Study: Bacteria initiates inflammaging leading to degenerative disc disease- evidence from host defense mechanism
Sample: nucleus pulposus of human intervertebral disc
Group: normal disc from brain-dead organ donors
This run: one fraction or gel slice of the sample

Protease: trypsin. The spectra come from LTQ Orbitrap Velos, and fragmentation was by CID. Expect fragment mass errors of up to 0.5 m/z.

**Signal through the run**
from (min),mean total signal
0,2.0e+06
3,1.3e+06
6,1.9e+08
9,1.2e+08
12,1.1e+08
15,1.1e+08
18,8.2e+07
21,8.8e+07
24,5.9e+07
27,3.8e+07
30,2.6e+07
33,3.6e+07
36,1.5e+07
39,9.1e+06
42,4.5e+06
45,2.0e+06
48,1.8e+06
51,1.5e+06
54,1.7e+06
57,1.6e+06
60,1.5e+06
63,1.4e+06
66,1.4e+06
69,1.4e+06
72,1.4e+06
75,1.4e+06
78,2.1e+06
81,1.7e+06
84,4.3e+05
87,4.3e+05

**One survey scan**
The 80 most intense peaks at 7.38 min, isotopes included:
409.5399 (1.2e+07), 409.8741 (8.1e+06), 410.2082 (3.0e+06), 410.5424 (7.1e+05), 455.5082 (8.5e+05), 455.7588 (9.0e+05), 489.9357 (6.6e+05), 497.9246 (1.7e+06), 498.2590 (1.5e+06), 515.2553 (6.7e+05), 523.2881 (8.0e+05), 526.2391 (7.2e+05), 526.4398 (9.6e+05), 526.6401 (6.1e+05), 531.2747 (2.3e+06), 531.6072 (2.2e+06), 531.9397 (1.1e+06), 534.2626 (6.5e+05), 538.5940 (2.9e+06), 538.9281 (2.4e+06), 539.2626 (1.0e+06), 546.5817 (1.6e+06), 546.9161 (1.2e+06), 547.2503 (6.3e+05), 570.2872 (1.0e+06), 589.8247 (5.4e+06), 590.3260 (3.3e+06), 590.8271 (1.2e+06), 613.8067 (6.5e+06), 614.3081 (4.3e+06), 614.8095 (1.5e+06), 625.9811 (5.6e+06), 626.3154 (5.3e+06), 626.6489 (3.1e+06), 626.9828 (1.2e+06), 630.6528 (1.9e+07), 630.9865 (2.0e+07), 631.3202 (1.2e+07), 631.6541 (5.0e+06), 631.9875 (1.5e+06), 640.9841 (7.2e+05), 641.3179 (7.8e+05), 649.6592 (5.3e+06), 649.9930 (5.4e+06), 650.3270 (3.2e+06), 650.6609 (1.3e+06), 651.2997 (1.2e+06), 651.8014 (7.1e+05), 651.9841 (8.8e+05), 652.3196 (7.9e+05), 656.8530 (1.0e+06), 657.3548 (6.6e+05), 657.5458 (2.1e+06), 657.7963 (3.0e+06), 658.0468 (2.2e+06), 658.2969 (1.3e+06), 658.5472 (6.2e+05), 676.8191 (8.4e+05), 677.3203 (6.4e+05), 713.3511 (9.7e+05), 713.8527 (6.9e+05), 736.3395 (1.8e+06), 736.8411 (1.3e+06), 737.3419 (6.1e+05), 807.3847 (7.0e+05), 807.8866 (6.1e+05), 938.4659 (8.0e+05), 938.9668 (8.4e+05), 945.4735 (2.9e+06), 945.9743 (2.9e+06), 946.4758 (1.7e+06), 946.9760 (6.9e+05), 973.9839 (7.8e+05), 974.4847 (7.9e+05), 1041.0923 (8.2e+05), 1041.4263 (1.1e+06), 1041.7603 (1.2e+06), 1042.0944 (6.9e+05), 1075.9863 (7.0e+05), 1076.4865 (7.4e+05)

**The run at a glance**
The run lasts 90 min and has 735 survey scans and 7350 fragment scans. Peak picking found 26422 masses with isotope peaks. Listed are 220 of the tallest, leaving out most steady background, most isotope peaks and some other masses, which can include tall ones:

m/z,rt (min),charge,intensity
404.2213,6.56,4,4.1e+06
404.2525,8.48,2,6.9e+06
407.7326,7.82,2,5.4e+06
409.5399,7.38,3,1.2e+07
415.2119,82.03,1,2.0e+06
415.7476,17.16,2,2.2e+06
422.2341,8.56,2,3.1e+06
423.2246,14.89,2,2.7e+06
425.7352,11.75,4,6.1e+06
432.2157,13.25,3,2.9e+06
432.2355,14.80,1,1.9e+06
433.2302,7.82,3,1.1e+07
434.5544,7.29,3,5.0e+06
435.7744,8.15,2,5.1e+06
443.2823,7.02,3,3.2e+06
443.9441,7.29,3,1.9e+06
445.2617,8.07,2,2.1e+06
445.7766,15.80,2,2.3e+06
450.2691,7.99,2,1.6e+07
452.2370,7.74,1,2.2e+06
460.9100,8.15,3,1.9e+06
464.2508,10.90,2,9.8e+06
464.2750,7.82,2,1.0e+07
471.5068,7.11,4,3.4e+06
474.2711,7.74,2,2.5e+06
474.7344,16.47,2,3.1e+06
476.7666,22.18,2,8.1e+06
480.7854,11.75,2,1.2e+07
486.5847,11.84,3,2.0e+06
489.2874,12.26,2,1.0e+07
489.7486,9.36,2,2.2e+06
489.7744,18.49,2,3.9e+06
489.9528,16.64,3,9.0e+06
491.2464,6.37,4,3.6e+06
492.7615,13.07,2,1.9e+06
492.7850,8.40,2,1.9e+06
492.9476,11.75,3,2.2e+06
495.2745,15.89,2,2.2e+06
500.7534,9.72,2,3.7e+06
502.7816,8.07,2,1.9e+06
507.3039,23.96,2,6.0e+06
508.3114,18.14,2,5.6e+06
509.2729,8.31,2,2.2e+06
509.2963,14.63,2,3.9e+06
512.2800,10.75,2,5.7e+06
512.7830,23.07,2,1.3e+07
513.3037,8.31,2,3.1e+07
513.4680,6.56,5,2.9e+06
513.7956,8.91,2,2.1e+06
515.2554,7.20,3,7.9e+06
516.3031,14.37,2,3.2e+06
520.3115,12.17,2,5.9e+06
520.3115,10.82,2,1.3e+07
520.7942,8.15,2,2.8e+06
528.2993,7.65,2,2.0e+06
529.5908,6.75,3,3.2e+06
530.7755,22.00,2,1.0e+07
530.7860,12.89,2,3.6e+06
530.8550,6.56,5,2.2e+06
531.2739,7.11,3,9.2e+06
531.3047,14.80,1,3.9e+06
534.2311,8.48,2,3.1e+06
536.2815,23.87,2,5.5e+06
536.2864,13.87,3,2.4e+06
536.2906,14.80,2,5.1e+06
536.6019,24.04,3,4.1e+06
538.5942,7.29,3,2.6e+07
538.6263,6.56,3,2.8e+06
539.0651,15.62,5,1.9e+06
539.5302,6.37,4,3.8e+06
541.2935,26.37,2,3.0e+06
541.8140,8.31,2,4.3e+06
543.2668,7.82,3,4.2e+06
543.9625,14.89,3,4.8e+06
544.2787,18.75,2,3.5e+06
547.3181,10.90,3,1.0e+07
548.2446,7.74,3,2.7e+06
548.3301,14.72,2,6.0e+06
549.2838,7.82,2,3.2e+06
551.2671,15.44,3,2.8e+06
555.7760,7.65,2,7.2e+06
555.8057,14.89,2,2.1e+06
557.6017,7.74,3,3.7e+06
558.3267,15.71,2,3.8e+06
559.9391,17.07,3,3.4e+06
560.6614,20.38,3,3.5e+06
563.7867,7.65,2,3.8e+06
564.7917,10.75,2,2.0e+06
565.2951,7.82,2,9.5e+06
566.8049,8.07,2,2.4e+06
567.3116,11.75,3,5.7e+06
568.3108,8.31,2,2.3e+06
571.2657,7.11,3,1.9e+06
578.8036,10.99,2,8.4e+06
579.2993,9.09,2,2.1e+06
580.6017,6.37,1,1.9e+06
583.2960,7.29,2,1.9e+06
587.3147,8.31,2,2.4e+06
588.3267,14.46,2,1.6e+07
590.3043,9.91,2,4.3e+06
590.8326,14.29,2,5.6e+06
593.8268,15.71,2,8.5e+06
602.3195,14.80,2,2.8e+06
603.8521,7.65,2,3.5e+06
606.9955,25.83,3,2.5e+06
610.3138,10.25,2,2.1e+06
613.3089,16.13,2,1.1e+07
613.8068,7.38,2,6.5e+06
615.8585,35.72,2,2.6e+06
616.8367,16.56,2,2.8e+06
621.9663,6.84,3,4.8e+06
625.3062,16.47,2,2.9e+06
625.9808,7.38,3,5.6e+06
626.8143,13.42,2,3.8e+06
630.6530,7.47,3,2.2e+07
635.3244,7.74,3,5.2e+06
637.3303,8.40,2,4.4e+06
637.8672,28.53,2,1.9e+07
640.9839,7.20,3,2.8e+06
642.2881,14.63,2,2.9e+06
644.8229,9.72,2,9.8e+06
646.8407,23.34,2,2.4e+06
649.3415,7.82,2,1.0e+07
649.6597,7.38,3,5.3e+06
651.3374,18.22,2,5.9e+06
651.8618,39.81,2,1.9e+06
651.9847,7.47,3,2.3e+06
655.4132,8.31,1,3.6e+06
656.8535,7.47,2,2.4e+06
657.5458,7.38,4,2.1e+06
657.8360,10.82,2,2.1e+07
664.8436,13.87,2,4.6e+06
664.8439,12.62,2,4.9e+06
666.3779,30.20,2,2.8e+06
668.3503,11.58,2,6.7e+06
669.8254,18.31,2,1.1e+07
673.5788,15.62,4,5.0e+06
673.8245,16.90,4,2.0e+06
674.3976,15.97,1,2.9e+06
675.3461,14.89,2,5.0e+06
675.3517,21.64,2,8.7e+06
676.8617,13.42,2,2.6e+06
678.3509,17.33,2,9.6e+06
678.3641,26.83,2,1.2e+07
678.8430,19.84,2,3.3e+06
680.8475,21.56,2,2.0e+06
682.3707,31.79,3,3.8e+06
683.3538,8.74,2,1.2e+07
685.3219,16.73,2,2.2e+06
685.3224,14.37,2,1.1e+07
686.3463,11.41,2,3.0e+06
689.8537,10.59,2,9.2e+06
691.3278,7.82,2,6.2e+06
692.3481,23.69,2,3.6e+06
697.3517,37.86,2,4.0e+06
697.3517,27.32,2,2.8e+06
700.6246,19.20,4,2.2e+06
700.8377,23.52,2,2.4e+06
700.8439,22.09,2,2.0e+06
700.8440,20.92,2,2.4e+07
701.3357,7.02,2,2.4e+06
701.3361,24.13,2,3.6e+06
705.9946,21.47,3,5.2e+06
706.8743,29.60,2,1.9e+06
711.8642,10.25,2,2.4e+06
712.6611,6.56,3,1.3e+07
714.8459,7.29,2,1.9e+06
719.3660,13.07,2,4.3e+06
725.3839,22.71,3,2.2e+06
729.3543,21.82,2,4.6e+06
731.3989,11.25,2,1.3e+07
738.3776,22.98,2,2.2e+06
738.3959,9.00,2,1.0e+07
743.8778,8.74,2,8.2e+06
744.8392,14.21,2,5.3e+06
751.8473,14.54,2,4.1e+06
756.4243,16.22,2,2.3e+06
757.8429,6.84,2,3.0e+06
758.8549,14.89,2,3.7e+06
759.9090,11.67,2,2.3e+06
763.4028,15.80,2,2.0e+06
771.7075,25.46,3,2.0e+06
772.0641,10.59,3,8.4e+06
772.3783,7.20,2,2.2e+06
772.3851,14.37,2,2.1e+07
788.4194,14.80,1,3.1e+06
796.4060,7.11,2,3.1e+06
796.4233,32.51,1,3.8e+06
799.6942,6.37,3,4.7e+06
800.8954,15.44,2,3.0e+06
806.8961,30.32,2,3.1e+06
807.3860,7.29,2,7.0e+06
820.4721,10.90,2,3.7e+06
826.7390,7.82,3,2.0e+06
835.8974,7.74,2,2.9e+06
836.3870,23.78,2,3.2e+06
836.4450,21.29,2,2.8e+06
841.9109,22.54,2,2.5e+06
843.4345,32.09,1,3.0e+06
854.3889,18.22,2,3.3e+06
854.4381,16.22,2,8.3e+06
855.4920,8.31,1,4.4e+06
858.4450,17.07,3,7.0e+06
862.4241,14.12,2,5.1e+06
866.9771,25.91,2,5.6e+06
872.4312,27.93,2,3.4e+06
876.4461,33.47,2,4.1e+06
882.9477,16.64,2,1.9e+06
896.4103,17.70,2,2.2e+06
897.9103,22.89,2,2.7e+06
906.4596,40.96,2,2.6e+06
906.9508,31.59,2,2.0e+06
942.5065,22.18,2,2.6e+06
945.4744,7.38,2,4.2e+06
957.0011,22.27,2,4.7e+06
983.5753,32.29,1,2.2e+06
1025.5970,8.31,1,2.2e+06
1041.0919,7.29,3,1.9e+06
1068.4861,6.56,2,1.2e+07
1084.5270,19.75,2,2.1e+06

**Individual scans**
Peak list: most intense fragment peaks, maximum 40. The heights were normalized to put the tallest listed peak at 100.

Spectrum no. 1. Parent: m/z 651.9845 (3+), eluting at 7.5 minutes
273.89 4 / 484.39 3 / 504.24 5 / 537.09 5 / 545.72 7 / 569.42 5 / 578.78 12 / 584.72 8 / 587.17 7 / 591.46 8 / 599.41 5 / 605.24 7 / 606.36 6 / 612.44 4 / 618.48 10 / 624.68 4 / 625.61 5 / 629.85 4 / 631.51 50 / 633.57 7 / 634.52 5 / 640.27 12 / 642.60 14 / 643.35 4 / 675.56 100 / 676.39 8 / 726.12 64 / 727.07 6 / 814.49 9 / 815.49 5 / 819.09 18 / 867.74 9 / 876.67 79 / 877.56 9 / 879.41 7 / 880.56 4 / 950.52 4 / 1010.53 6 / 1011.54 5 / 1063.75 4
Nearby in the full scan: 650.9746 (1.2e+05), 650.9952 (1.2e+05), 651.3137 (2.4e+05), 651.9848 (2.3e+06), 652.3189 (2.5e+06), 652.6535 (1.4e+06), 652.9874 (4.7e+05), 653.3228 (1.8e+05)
Fragment ions: 879.41 [y_8] | 591.46 [y_12^2+] | 675.56 [y_14^2+] | 726.12 [y_15^2+] | 819.09 [y_16^2+] | 876.67 [y_17^2+] | 584.72 [y_17^3+] | 504.24 [b_4] | 605.24 [b_5] | 578.78 [y_17-H2O^3+] | 587.17 [b_5-H2O] | 618.48 [y_18^3+ or y_13-NH3^2+] | 867.74 [y_17-H2O^2+ or y_17-NH3^2+] | 880.56 [y_8 M+1]
Match: TTDWTPAGSTGQVVHGSPR
Est. probability: 90%

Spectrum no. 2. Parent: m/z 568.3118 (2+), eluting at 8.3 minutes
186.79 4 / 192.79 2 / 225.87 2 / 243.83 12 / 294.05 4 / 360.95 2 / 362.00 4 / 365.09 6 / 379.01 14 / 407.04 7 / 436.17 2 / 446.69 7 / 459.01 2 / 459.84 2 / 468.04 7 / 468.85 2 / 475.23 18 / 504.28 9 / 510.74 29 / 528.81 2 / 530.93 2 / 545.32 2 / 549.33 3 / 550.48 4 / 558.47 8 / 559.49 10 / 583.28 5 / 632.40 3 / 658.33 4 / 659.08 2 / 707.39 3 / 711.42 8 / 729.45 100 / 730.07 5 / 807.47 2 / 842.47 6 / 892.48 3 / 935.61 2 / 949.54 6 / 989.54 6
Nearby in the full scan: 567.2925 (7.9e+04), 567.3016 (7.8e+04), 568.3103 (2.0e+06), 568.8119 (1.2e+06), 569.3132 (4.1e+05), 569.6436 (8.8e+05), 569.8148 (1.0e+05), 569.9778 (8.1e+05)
Fragment ions: 294.05 [y_2] | 729.45 [y_6] | 892.48 [y_7] | 446.69 [y_7^2+] | 949.54 [y_8] | 475.23 [y_8^2+] | 510.74 [y_9^2+] | 407.04 [b_4] | 842.47 [b_8] | 989.54 [b_9] | 711.42 [b_7-H2O] | 379.01 [a_4] | 243.83 [b_3 or y_4-H2O^2+] | 504.28 [y_4 or b_5] | 559.49 [p-H2O^2+]
Match: DAGYPKPIFK
Est. probability: 99%

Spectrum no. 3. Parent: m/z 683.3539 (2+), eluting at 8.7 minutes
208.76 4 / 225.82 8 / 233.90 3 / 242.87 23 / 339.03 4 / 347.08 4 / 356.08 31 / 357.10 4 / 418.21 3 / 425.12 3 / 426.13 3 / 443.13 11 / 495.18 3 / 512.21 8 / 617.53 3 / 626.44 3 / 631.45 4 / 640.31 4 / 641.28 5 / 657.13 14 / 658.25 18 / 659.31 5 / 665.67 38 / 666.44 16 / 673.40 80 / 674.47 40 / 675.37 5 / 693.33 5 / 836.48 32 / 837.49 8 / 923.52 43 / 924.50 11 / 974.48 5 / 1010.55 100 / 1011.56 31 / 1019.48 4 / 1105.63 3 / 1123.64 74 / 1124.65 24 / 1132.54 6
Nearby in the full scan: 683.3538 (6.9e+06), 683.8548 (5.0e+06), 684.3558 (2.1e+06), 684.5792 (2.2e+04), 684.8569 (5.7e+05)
Fragment ions: 418.21 [y_4] | 673.40 [y_7] | 836.48 [y_8] | 923.52 [y_9] | 1010.55 [y_10] | 1123.64 [y_11] | 626.44 [y_12^2+] | 356.08 [b_3] | 443.13 [b_4] | 693.33 [b_6] | 1019.48 [b_10] | 1132.54 [b_11] | 1105.63 [y_11-H2O] | 339.03 [b_3-NH3] | 425.12 [b_4-H2O] | 512.21 [b_5-H2O] | 357.10 [b_3 M+1] | 837.49 [y_8 M+1] | 924.50 [y_9 M+1] | 1011.56 [y_10 M+1] | 1124.65 [y_11 M+1]
Match: NQLSSYPSAALSK
Est. probability: 99%

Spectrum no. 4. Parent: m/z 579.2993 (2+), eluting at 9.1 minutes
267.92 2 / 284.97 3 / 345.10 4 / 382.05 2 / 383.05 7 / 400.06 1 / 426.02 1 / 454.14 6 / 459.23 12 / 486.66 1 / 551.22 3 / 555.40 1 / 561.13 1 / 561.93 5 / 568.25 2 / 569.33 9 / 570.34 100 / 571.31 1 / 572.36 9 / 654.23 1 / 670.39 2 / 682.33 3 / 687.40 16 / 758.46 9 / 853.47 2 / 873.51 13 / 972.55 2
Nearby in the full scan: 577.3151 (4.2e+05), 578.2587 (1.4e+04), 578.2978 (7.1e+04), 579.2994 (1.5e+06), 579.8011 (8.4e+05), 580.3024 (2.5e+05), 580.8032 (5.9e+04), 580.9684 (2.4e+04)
Fragment ions: 345.10 [y_3] | 459.23 [y_4] | 572.36 [y_5] | 687.40 [y_6] | 758.46 [y_7] | 873.51 [y_8] | 972.55 [y_9] | 382.05 [b_4-H2O] | 383.05 [b_4-NH3] | 454.14 [b_5-NH3] | 568.25 [b_6-H2O] | 569.33 [b_6-NH3] | 682.33 [b_7-NH3] | 570.34 [p-H2O^2+]
Match: QGVDADINGLR
Est. probability: 99%

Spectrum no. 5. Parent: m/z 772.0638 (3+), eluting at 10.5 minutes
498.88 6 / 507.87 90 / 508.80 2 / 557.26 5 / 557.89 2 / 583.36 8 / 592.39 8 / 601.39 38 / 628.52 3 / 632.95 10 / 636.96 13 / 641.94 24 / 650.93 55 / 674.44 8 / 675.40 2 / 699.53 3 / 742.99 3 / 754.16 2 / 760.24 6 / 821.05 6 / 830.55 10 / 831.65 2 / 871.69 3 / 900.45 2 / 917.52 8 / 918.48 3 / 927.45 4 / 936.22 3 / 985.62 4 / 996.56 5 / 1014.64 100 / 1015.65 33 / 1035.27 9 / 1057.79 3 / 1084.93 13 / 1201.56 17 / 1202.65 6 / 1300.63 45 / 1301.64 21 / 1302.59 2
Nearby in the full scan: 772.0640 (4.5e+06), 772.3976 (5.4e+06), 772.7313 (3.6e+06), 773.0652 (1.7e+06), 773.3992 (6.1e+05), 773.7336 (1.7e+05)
Fragment ions: 674.44 [y_6] | 830.55 [y_8] | 917.52 [y_9] | 1014.64 [y_10] | 507.87 [y_10^2+] | 557.26 [y_11^2+] | 1057.79 [y_21^2+] | 1201.56 [b_12] | 601.39 [b_12^2+] | 1300.63 [b_13] | 650.93 [b_13^2+] | 742.99 [b_15^2+] | 821.05 [b_17^2+] | 871.69 [b_18^2+] | 936.22 [b_19^2+] | 985.62 [b_20^2+] | 1035.27 [b_21^2+] | 1084.93 [b_22^2+] | 900.45 [y_9-NH3] | 996.56 [y_10-H2O] | 592.39 [b_12-H2O^2+] | 641.94 [b_13-H2O^2+] | 675.40 [y_6 M+1] | 831.65 [y_8 M+1] | 918.48 [y_9 M+1] | 1015.65 [y_10 M+1] | 1202.65 [b_12 M+1] | 1301.64 [b_13 M+1]
Match: VTTVASHTSDSDVPSGVTEVVVK
Est. probability: 99%

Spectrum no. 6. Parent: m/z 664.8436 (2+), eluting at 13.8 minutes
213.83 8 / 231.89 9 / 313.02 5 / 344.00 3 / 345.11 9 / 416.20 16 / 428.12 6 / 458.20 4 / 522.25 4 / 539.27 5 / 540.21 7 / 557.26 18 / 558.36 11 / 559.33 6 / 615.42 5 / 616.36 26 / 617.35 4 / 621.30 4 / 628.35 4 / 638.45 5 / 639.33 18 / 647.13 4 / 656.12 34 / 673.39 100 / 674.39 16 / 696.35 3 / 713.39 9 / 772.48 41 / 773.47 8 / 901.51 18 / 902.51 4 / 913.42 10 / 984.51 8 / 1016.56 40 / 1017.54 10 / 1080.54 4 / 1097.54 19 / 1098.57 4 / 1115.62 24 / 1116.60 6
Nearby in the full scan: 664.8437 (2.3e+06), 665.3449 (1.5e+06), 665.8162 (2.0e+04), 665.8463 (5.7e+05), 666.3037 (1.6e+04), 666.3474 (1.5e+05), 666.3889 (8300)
Fragment ions: 345.11 [y_3] | 416.20 [y_4] | 559.33 [y_5] | 616.36 [y_6] | 673.39 [y_7] | 772.48 [y_8] | 901.51 [y_9] | 1016.56 [y_10] | 1115.62 [y_11] | 615.42 [y_12^2+] | 428.12 [b_4] | 557.26 [b_5] | 713.39 [b_7] | 913.42 [b_9] | 984.51 [b_10] | 1097.54 [b_11] | 539.27 [b_5-H2O] | 540.21 [b_5-NH3] | 638.45 [b_6-H2O] | 639.33 [b_6-NH3] | 696.35 [b_7-NH3] | 1080.54 [b_11-NH3] | 628.35 [a_6] | 656.12 [p-H2O^2+] | 617.35 [y_6 M+1] | 674.39 [y_7 M+1] | 773.47 [y_8 M+1] | 902.51 [y_9 M+1] | 1017.54 [y_10 M+1] | 1116.60 [y_11 M+1]
Match: VNVDEVGGE[+14.0157]ALGR
Est. probability: 90%

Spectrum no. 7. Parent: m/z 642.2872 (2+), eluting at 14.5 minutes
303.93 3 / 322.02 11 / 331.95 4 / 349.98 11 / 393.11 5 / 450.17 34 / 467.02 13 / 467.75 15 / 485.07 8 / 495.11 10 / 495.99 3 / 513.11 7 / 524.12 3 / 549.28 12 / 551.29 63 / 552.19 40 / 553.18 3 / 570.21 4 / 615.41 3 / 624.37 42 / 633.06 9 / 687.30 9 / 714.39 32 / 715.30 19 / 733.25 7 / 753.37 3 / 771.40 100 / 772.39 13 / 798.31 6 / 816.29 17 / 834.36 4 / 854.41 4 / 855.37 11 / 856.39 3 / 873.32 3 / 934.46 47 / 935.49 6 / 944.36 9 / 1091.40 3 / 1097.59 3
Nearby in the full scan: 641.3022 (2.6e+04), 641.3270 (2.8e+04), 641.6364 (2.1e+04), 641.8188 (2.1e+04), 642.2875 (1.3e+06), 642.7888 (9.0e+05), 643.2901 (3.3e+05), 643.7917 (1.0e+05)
Fragment ions: 393.11 [y_3] | 450.17 [y_4] | 551.29 [y_5] | 714.39 [y_6] | 771.40 [y_7] | 934.46 [y_8] | 467.75 [y_8^2+] | 1097.59 [y_9] | 549.28 [y_9^2+] | 349.98 [b_3] | 513.11 [b_4] | 570.21 [b_5] | 733.25 [b_6] | 834.36 [b_7] | 753.37 [y_7-H2O] | 331.95 [b_3-H2O] | 495.11 [b_4-H2O] | 816.29 [b_7-H2O] | 873.32 [b_8-H2O] | 944.36 [b_9-H2O] | 1091.40 [b_10-H2O] | 485.07 [a_4] | 322.02 [y_2 or a_3] | 633.06 [p-H2O^2+] | 495.99 [b_4-H2O M+1] | 772.39 [y_7 M+1] | 935.49 [y_8 M+1]
Match: EGYYGYTGAFR
Est. probability: 99%

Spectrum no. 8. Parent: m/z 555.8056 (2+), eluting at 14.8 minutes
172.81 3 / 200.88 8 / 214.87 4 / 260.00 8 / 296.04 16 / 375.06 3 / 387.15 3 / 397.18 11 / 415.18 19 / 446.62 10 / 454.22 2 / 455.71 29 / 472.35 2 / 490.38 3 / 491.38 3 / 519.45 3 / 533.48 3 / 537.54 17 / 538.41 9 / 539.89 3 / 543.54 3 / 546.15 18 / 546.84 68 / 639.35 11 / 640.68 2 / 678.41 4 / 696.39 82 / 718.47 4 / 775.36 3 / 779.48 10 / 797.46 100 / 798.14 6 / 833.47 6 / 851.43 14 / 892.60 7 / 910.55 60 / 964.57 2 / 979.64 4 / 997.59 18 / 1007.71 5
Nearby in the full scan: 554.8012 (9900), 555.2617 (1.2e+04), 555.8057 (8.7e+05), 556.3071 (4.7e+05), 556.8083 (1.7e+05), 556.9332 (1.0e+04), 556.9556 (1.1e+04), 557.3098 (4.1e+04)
Fragment ions: 639.35 [y_5] | 696.39 [y_6] | 797.46 [y_7] | 910.55 [y_8] | 455.71 [y_8^2+] | 997.59 [y_9] | 415.18 [b_4] | 472.35 [b_5] | 851.43 [b_8] | 964.57 [b_9] | 678.41 [y_6-H2O] | 779.48 [y_7-H2O] | 892.60 [y_8-H2O] | 979.64 [y_9-H2O] | 490.38 [y_9-H2O^2+] | 397.18 [b_4-H2O] | 454.22 [b_5-H2O] | 718.47 [b_7-H2O] | 833.47 [b_8-H2O] | 546.84 [p-H2O^2+]
Match: LSITGTYDLK
Est. probability: 99%

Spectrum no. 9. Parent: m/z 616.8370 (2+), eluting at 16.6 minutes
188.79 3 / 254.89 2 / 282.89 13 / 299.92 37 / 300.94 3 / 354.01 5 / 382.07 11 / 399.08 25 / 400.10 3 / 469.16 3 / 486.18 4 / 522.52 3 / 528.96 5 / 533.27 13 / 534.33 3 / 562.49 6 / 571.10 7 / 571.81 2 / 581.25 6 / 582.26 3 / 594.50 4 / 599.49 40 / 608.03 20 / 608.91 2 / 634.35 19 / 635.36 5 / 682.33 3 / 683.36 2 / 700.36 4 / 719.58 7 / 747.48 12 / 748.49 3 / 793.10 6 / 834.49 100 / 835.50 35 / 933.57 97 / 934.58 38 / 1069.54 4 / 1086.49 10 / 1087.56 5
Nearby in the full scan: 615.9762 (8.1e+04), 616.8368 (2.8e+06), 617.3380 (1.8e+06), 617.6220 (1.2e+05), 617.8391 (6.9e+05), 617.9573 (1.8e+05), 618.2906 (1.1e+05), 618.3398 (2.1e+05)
Fragment ions: 533.27 [y_4] | 634.35 [y_5] | 747.48 [y_6] | 834.49 [y_7] | 933.57 [y_8] | 399.08 [b_3] | 486.18 [b_4] | 599.49 [b_5] | 700.36 [b_6] | 1086.49 [b_9] | 382.07 [b_3-NH3] | 469.16 [b_4-NH3] | 581.25 [b_5-H2O] | 682.33 [b_6-H2O] | 1069.54 [b_9-NH3] | 608.03 [p-H2O^2+] | 400.10 [b_3 M+1] | 534.33 [y_4 M+1] | 635.36 [y_5 M+1] | 748.49 [y_6 M+1] | 835.50 [y_7 M+1] | 934.58 [y_8 M+1] | 1087.56 [b_9 M+1]
Match: [+57.0215]-NQVSLTC[+71.0371]LVK
Est. probability: 40%

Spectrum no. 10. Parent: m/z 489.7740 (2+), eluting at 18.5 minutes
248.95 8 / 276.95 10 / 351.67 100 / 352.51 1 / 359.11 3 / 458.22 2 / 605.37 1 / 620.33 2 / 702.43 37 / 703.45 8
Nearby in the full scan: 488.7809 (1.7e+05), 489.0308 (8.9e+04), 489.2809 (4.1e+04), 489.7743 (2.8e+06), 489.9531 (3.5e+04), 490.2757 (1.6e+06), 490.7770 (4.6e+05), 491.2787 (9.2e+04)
Fragment ions: 359.11 [y_3] | 458.22 [y_4] | 702.43 [y_6] | 351.67 [y_6^2+] | 276.95 [b_2] | 620.33 [b_5] | 248.95 [a_2] | 703.45 [y_6 M+1]
Match: YLPFVPSR
Est. probability: 99%

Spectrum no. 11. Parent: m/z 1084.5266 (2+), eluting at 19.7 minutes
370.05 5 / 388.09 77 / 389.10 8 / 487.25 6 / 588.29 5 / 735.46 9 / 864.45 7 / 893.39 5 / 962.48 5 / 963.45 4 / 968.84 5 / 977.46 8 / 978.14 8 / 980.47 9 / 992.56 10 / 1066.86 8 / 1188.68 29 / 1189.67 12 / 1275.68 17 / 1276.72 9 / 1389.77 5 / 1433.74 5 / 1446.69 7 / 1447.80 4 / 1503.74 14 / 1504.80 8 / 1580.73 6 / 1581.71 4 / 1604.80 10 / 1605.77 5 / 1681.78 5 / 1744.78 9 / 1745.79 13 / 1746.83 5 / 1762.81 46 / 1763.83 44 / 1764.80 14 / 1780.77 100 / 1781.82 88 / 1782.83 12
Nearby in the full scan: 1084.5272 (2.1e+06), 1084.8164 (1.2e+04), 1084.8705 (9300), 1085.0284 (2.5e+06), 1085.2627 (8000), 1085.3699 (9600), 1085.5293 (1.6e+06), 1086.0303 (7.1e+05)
Fragment ions: 388.09 [y_4] | 487.25 [y_5] | 588.29 [y_6] | 735.46 [y_7] | 864.45 [y_8] | 992.56 [y_9] | 1188.68 [y_11] | 1275.68 [y_12] | 1389.77 [y_13] | 1446.69 [y_14] | 1503.74 [y_15] | 1604.80 [y_16] | 977.46 [y_19^2+] | 893.39 [b_9] | 980.47 [b_10] | 1433.74 [b_14] | 1580.73 [b_15] | 1681.78 [b_16] | 1780.77 [b_17] | 962.48 [b_10-H2O] | 1762.81 [b_17-H2O] | 389.10 [y_4 M+1] | 1189.67 [y_11 M+1] | 1276.72 [y_12 M+1] | 1447.80 [y_14 M+1] | 1504.80 [y_15 M+1] | 1581.71 [b_15 M+1] | 1605.77 [y_16 M+1] | 1763.83 [b_17-H2O M+1] | 1781.82 [b_17 M+1]
Match: ITYGETGGNSPVQEFTVPGSK
Est. probability: 99%

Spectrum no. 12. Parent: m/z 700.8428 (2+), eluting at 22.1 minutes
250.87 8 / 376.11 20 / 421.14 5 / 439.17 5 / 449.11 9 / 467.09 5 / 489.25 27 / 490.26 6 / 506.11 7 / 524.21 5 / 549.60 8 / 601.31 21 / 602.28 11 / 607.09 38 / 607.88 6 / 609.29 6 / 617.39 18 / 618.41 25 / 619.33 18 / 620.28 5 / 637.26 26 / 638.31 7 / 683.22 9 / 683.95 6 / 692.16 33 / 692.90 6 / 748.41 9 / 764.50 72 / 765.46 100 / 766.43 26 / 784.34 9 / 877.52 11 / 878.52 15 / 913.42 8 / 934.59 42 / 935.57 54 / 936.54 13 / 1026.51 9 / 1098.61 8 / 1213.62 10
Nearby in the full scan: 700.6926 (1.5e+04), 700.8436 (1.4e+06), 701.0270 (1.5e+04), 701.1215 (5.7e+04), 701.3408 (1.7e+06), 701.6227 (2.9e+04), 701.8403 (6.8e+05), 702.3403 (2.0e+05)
Fragment ions: 376.11 [y_3] | 489.25 [y_4] | 617.39 [y_5] | 764.50 [y_6] | 877.52 [y_7] | 934.59 [y_8] | 549.60 [y_9^2+] | 607.09 [y_10^2+] | 467.09 [b_4] | 524.21 [b_5] | 637.26 [b_6] | 784.34 [b_7] | 449.11 [b_4-H2O] | 506.11 [b_5-H2O] | 439.17 [a_4] | 609.29 [a_6] | 692.16 [p-H2O^2+] | 490.26 [y_4 M+1] | 638.31 [b_6 M+1]
Match: STDYGIFQINSR
Est. probability: 99%

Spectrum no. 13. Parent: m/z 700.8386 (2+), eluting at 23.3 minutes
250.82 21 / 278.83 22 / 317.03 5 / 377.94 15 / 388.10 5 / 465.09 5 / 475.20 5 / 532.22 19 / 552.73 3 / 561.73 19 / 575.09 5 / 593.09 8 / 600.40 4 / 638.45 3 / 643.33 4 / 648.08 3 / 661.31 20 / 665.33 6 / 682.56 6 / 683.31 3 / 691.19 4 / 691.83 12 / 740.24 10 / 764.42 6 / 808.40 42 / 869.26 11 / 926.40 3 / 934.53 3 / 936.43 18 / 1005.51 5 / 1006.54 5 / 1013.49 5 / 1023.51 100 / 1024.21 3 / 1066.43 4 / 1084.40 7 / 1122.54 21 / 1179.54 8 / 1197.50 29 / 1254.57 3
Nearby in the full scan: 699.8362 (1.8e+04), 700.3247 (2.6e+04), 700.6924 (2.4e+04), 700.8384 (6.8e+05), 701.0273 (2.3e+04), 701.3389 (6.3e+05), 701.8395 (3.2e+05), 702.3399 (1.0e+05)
Fragment ions: 317.03 [y_3] | 388.10 [y_4] | 475.20 [y_5] | 532.22 [y_6] | 661.31 [y_7] | 808.40 [y_8] | 936.43 [y_9] | 1023.51 [y_10] | 1122.54 [y_11] | 561.73 [y_11^2+] | 278.83 [b_2] | 377.94 [b_3] | 465.09 [b_4] | 593.09 [b_5] | 740.24 [b_6] | 869.26 [b_7] | 926.40 [b_8] | 1013.49 [b_9] | 1084.40 [b_10] | 1197.50 [b_11] | 1254.57 [b_12] | 1005.51 [y_10-H2O] | 1006.54 [y_10-NH3] | 552.73 [y_11-H2O^2+] | 575.09 [b_5-H2O] | 1066.43 [b_10-H2O] | 1179.54 [b_11-H2O] | 691.83 [p-H2O^2+]
Match: DYVSQFEGSALGK
Est. probability: 99%

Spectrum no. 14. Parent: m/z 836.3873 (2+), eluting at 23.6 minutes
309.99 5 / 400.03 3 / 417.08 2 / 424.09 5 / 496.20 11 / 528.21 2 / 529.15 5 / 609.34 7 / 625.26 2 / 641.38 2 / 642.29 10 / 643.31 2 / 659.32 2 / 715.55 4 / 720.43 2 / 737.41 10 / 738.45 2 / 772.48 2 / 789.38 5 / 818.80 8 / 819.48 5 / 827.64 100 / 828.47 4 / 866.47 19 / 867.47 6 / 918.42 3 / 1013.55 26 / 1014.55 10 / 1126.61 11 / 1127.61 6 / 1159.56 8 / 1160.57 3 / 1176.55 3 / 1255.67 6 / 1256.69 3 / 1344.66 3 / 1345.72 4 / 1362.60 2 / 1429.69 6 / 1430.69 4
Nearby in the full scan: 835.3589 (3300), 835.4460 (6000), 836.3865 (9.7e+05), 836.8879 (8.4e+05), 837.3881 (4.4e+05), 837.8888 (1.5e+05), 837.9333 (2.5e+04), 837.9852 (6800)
Fragment ions: 496.20 [y_4] | 609.34 [y_5] | 737.41 [y_6] | 866.47 [y_7] | 1013.55 [y_8] | 1126.61 [y_9] | 1255.67 [y_10] | 1429.69 [y_11] | 715.55 [y_11^2+] | 417.08 [b_3] | 659.32 [b_5] | 1176.55 [b_9] | 1362.60 [b_11] | 720.43 [y_6-NH3] | 400.03 [b_3-NH3] | 528.21 [b_4-H2O] | 529.15 [b_4-NH3] | 641.38 [b_5-H2O] | 642.29 [b_5-NH3] | 789.38 [b_6-NH3] | 918.42 [b_7-NH3] | 1159.56 [b_9-NH3] | 1344.66 [b_11-H2O] | 1345.72 [b_11-NH3] | 827.64 [p-H2O^2+] | 643.31 [b_5-NH3 M+1] | 738.45 [y_6 M+1] | 867.47 [y_7 M+1] | 1014.55 [y_8 M+1] | 1127.61 [y_9 M+1] | 1160.57 [b_9-NH3 M+1] | 1256.69 [y_10 M+1] | 1430.69 [y_11 M+1]
Match: QNC[+71.0371]ELFEQLGEYK
Est. probability: 99%

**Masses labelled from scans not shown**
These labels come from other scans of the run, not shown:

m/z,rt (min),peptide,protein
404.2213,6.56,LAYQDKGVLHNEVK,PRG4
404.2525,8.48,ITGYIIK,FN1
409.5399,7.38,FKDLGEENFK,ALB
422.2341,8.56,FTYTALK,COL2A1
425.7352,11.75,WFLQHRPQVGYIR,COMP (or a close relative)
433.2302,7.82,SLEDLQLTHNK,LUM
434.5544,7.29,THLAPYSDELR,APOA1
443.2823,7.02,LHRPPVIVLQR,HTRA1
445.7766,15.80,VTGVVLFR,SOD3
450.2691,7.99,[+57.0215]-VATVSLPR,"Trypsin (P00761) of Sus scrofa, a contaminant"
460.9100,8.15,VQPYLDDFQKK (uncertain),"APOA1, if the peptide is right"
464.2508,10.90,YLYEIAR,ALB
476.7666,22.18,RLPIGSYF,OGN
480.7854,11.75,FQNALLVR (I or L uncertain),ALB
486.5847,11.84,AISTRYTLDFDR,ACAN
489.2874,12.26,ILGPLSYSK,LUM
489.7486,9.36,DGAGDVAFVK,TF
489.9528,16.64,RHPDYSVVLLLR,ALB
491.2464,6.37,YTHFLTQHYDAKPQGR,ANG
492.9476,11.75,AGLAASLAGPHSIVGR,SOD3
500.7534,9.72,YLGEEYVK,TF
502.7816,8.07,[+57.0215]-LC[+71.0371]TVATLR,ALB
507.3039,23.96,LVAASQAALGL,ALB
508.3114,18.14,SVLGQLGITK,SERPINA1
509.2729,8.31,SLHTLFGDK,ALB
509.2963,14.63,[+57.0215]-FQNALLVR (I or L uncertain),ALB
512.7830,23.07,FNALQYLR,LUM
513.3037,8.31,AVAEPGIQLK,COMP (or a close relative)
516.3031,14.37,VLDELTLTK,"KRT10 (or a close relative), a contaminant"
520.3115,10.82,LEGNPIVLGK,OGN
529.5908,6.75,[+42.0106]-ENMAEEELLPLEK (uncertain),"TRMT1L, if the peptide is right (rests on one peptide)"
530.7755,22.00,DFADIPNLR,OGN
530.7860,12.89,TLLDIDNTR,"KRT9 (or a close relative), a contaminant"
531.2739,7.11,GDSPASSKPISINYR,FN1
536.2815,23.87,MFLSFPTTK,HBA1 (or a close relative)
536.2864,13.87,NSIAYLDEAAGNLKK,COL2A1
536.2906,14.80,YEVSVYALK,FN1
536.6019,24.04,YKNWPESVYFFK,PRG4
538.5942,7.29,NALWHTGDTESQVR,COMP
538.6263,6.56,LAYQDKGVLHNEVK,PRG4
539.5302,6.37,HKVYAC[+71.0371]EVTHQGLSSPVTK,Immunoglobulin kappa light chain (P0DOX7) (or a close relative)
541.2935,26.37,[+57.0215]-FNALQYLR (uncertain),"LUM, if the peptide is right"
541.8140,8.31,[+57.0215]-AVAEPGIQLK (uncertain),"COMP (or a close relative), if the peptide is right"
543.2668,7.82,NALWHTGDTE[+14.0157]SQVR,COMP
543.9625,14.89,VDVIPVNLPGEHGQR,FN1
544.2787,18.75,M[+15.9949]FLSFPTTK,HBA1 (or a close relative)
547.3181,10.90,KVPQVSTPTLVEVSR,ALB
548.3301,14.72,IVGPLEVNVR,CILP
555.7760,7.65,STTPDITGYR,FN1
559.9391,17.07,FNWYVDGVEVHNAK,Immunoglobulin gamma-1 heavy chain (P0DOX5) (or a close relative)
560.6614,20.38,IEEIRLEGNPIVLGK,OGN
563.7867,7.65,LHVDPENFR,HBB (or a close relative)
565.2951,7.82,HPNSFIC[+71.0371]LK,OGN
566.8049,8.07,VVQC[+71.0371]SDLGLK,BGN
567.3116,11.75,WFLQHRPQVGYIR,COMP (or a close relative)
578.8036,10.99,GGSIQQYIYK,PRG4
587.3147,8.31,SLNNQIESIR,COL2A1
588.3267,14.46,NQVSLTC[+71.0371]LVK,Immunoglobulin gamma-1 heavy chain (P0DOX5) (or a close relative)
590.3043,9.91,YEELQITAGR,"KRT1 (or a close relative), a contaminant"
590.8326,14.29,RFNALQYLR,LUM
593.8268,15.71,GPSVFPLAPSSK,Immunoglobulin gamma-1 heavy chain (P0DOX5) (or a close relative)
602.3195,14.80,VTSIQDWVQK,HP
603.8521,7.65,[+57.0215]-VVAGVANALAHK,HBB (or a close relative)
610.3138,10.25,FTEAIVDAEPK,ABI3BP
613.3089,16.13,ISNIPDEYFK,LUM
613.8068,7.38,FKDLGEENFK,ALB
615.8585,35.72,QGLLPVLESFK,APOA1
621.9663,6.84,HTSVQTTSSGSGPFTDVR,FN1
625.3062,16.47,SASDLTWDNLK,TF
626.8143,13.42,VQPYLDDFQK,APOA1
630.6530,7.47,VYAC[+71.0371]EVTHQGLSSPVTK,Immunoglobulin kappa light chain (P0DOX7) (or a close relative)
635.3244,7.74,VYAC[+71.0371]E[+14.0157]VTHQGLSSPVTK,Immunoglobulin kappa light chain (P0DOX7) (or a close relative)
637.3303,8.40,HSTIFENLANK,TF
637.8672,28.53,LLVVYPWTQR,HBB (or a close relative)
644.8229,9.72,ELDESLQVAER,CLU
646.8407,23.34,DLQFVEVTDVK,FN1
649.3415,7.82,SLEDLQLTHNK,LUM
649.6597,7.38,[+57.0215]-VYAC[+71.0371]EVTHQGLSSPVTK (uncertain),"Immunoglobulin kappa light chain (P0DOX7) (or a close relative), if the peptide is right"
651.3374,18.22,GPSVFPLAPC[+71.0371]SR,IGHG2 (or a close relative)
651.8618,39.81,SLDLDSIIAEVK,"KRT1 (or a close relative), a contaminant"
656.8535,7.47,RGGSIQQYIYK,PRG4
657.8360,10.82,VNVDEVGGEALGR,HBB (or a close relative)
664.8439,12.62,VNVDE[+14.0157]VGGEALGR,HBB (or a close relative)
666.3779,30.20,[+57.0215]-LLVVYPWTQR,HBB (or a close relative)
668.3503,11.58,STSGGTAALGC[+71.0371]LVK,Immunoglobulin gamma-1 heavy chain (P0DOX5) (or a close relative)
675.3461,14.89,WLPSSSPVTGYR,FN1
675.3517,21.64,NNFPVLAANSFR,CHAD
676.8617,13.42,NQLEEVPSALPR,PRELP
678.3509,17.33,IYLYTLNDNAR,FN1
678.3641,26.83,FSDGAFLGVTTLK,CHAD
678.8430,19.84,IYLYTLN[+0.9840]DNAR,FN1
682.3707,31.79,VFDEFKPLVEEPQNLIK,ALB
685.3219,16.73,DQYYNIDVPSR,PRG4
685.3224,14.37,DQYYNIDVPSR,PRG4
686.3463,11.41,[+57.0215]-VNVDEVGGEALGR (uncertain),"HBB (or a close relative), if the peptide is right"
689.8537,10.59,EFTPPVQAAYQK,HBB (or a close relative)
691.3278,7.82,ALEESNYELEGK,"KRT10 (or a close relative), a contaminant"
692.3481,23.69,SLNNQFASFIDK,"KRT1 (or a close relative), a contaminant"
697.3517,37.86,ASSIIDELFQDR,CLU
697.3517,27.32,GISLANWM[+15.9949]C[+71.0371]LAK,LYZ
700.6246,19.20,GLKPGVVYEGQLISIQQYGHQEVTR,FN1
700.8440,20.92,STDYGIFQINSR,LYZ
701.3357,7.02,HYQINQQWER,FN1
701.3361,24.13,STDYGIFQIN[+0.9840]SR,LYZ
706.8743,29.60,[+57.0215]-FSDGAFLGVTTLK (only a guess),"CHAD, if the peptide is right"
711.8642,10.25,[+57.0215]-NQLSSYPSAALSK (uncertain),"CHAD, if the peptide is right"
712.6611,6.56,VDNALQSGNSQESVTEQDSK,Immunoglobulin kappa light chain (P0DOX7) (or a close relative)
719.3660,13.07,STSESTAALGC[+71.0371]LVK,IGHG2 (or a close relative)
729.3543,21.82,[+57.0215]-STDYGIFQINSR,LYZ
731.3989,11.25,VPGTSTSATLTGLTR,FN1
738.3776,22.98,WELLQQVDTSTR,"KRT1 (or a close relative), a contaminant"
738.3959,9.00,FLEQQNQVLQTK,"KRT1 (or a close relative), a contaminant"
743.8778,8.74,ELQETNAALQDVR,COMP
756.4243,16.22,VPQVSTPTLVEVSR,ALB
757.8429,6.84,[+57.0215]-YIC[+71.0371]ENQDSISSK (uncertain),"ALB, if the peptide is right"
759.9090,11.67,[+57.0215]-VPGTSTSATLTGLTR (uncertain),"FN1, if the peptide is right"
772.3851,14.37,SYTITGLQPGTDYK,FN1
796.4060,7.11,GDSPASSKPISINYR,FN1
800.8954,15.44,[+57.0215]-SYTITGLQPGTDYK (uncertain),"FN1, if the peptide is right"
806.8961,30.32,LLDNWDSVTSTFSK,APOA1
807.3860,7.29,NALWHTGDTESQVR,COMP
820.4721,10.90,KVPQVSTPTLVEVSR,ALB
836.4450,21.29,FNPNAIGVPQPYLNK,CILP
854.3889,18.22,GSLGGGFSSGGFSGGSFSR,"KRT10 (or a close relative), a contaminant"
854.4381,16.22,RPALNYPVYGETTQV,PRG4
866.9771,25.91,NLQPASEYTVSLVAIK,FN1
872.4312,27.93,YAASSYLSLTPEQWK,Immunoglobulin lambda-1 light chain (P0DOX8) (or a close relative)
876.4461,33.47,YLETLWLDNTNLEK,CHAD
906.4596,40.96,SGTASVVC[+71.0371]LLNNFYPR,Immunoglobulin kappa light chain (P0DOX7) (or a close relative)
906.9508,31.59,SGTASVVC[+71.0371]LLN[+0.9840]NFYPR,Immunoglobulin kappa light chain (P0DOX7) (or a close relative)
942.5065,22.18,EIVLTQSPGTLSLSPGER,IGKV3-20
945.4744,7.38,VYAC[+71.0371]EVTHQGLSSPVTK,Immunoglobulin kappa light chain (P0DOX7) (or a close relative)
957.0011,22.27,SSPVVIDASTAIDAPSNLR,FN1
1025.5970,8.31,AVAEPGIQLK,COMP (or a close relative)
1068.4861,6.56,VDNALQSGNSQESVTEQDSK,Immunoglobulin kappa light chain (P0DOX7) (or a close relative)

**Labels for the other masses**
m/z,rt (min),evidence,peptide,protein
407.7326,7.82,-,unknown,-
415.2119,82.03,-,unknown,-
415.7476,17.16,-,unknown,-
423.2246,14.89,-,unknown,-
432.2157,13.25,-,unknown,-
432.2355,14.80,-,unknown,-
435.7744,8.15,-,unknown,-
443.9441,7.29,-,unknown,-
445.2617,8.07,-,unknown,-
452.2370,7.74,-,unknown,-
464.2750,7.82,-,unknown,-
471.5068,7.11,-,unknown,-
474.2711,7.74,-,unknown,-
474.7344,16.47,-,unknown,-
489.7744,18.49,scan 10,YLPFVPSR,FMOD
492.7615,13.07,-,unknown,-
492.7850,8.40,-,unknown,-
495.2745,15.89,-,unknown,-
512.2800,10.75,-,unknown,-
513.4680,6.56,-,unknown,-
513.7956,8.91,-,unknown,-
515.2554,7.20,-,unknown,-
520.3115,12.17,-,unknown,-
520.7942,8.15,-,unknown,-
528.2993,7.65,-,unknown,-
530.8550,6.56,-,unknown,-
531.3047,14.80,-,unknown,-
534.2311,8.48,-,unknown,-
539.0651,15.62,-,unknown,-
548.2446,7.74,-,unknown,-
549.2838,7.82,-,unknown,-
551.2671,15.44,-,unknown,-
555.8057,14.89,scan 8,LSITGTYDLK,SERPINA1
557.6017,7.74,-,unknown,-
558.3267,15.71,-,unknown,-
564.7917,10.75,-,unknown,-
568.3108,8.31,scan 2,DAGYPKPIFK,PRG4
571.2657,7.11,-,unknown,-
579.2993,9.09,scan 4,QGVDADINGLR,"KRT9 (or a close relative), a contaminant"
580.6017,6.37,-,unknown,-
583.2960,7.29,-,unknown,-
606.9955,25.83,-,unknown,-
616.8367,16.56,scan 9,[+57.0215]-NQVSLTC[+71.0371]LVK (only a guess),"Immunoglobulin gamma-1 heavy chain (P0DOX5) (or a close relative), if the peptide is right"
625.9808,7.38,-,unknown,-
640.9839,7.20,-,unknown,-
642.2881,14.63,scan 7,EGYYGYTGAFR,TF
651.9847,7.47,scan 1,TTDWTPAGSTGQVVHGSPR,CILP
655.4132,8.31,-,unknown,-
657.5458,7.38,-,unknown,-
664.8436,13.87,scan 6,VNVDEVGGE[+14.0157]ALGR,HBB (or a close relative)
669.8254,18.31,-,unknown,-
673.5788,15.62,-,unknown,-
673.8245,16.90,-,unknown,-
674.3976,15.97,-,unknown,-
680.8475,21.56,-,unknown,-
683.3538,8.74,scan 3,NQLSSYPSAALSK,CHAD
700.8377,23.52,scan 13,DYVSQFEGSALGK,APOA1
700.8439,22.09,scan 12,STDYGIFQINSR,LYZ
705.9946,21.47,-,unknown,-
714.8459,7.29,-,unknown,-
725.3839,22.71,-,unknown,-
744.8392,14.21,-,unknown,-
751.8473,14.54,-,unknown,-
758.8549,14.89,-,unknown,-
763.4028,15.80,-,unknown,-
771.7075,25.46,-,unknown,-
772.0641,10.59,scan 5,VTTVASHTSDSDVPSGVTEVVVK,CLU
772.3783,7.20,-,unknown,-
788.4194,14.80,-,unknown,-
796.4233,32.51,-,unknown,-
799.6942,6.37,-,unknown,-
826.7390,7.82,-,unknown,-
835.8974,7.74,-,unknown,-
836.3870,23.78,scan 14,QNC[+71.0371]ELFEQLGEYK,ALB
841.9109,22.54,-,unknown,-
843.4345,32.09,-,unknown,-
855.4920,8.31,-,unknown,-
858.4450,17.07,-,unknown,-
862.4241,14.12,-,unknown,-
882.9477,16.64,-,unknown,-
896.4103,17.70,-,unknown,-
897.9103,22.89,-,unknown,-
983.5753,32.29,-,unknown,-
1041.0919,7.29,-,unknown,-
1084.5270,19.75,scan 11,ITYGETGGNSPVQEFTVPGSK,FN1

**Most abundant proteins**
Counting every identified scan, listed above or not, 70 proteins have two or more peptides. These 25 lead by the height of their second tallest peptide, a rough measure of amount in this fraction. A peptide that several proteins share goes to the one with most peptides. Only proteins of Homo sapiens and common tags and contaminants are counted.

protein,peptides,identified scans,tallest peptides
"Cartilage oligomeric matrix protein (COMP, P49747)",12,72,3.1e+07 2.6e+07 8.2e+06
"Hemoglobin subunit beta (HBB, P68871)",11,99,2.1e+07 1.9e+07 1.1e+07
"Fibronectin (FN1, P02751)",43,216,2.1e+07 1.3e+07 9.6e+06
Immunoglobulin kappa light chain (P0DOX7),10,151,2.2e+07 1.3e+07 6.1e+06
"Albumin (ALB, P02768)",27,202,1.7e+07 1.2e+07 1.2e+07
"Chondroadherin (CHAD, O15335)",11,70,1.2e+07 1.2e+07 1.1e+07
"Lumican (LUM, P51884)",12,71,1.3e+07 1.1e+07 1.1e+07
"Mimecan (OGN, P20774)",10,41,1.3e+07 1.0e+07 9.6e+06
"Clusterin (CLU, P10909)",10,62,9.8e+06 9.4e+06 8.4e+06
Immunoglobulin gamma-1 heavy chain (P0DOX5) (or a close relative),13,75,1.6e+07 8.5e+06 6.7e+06
"Proteoglycan 4 (PRG4, Q92954)",19,149,1.1e+07 8.4e+06 8.3e+06
"Hemoglobin subunit alpha (HBA1, P69905)",7,40,2.2e+07 8.1e+06 5.5e+06
"Keratin, type II cytoskeletal 1 (KRT1, P04264), a common contaminant",14,51,1.0e+07 5.9e+06 4.3e+06
"Serotransferrin (TF, P02787)",17,52,5.4e+06 4.4e+06 3.7e+06
"Immunoglobulin heavy constant gamma 2 (IGHG2, P01859)",6,30,5.9e+06 4.3e+06 5.2e+05
"Apolipoprotein A-I (APOA1, P02647)",14,55,5.0e+06 3.8e+06 3.1e+06
"Keratin, type I cytoskeletal 10 (KRT10, P13645), a common contaminant",7,14,6.2e+06 3.3e+06 3.2e+06
"Lysozyme C (LYZ, P61626)",5,31,2.4e+07 2.8e+06 1.0e+06
"Cartilage intermediate layer protein 1 (CILP, O75339)",10,24,6.0e+06 2.8e+06 2.3e+06
"Collagen alpha-1(II) chain (COL2A1, P02458)",5,11,3.1e+06 2.4e+06 2.4e+06
"Extracellular superoxide dismutase [Cu-Zn] (SOD3, P08294)",3,8,2.3e+06 2.2e+06 4.2e+05
"Alpha-1-antitrypsin (SERPINA1, P01009)",6,19,5.6e+06 2.1e+06 1.4e+06
"Keratin, type I cytoskeletal 9 (KRT9, P35527), a common contaminant",7,17,3.6e+06 2.1e+06 1.8e+06
"Biglycan (BGN, P21810)",6,15,2.4e+06 1.8e+06 9.9e+05
"Prolargin (PRELP, P51888)",7,30,2.6e+06 1.7e+06 1.3e+06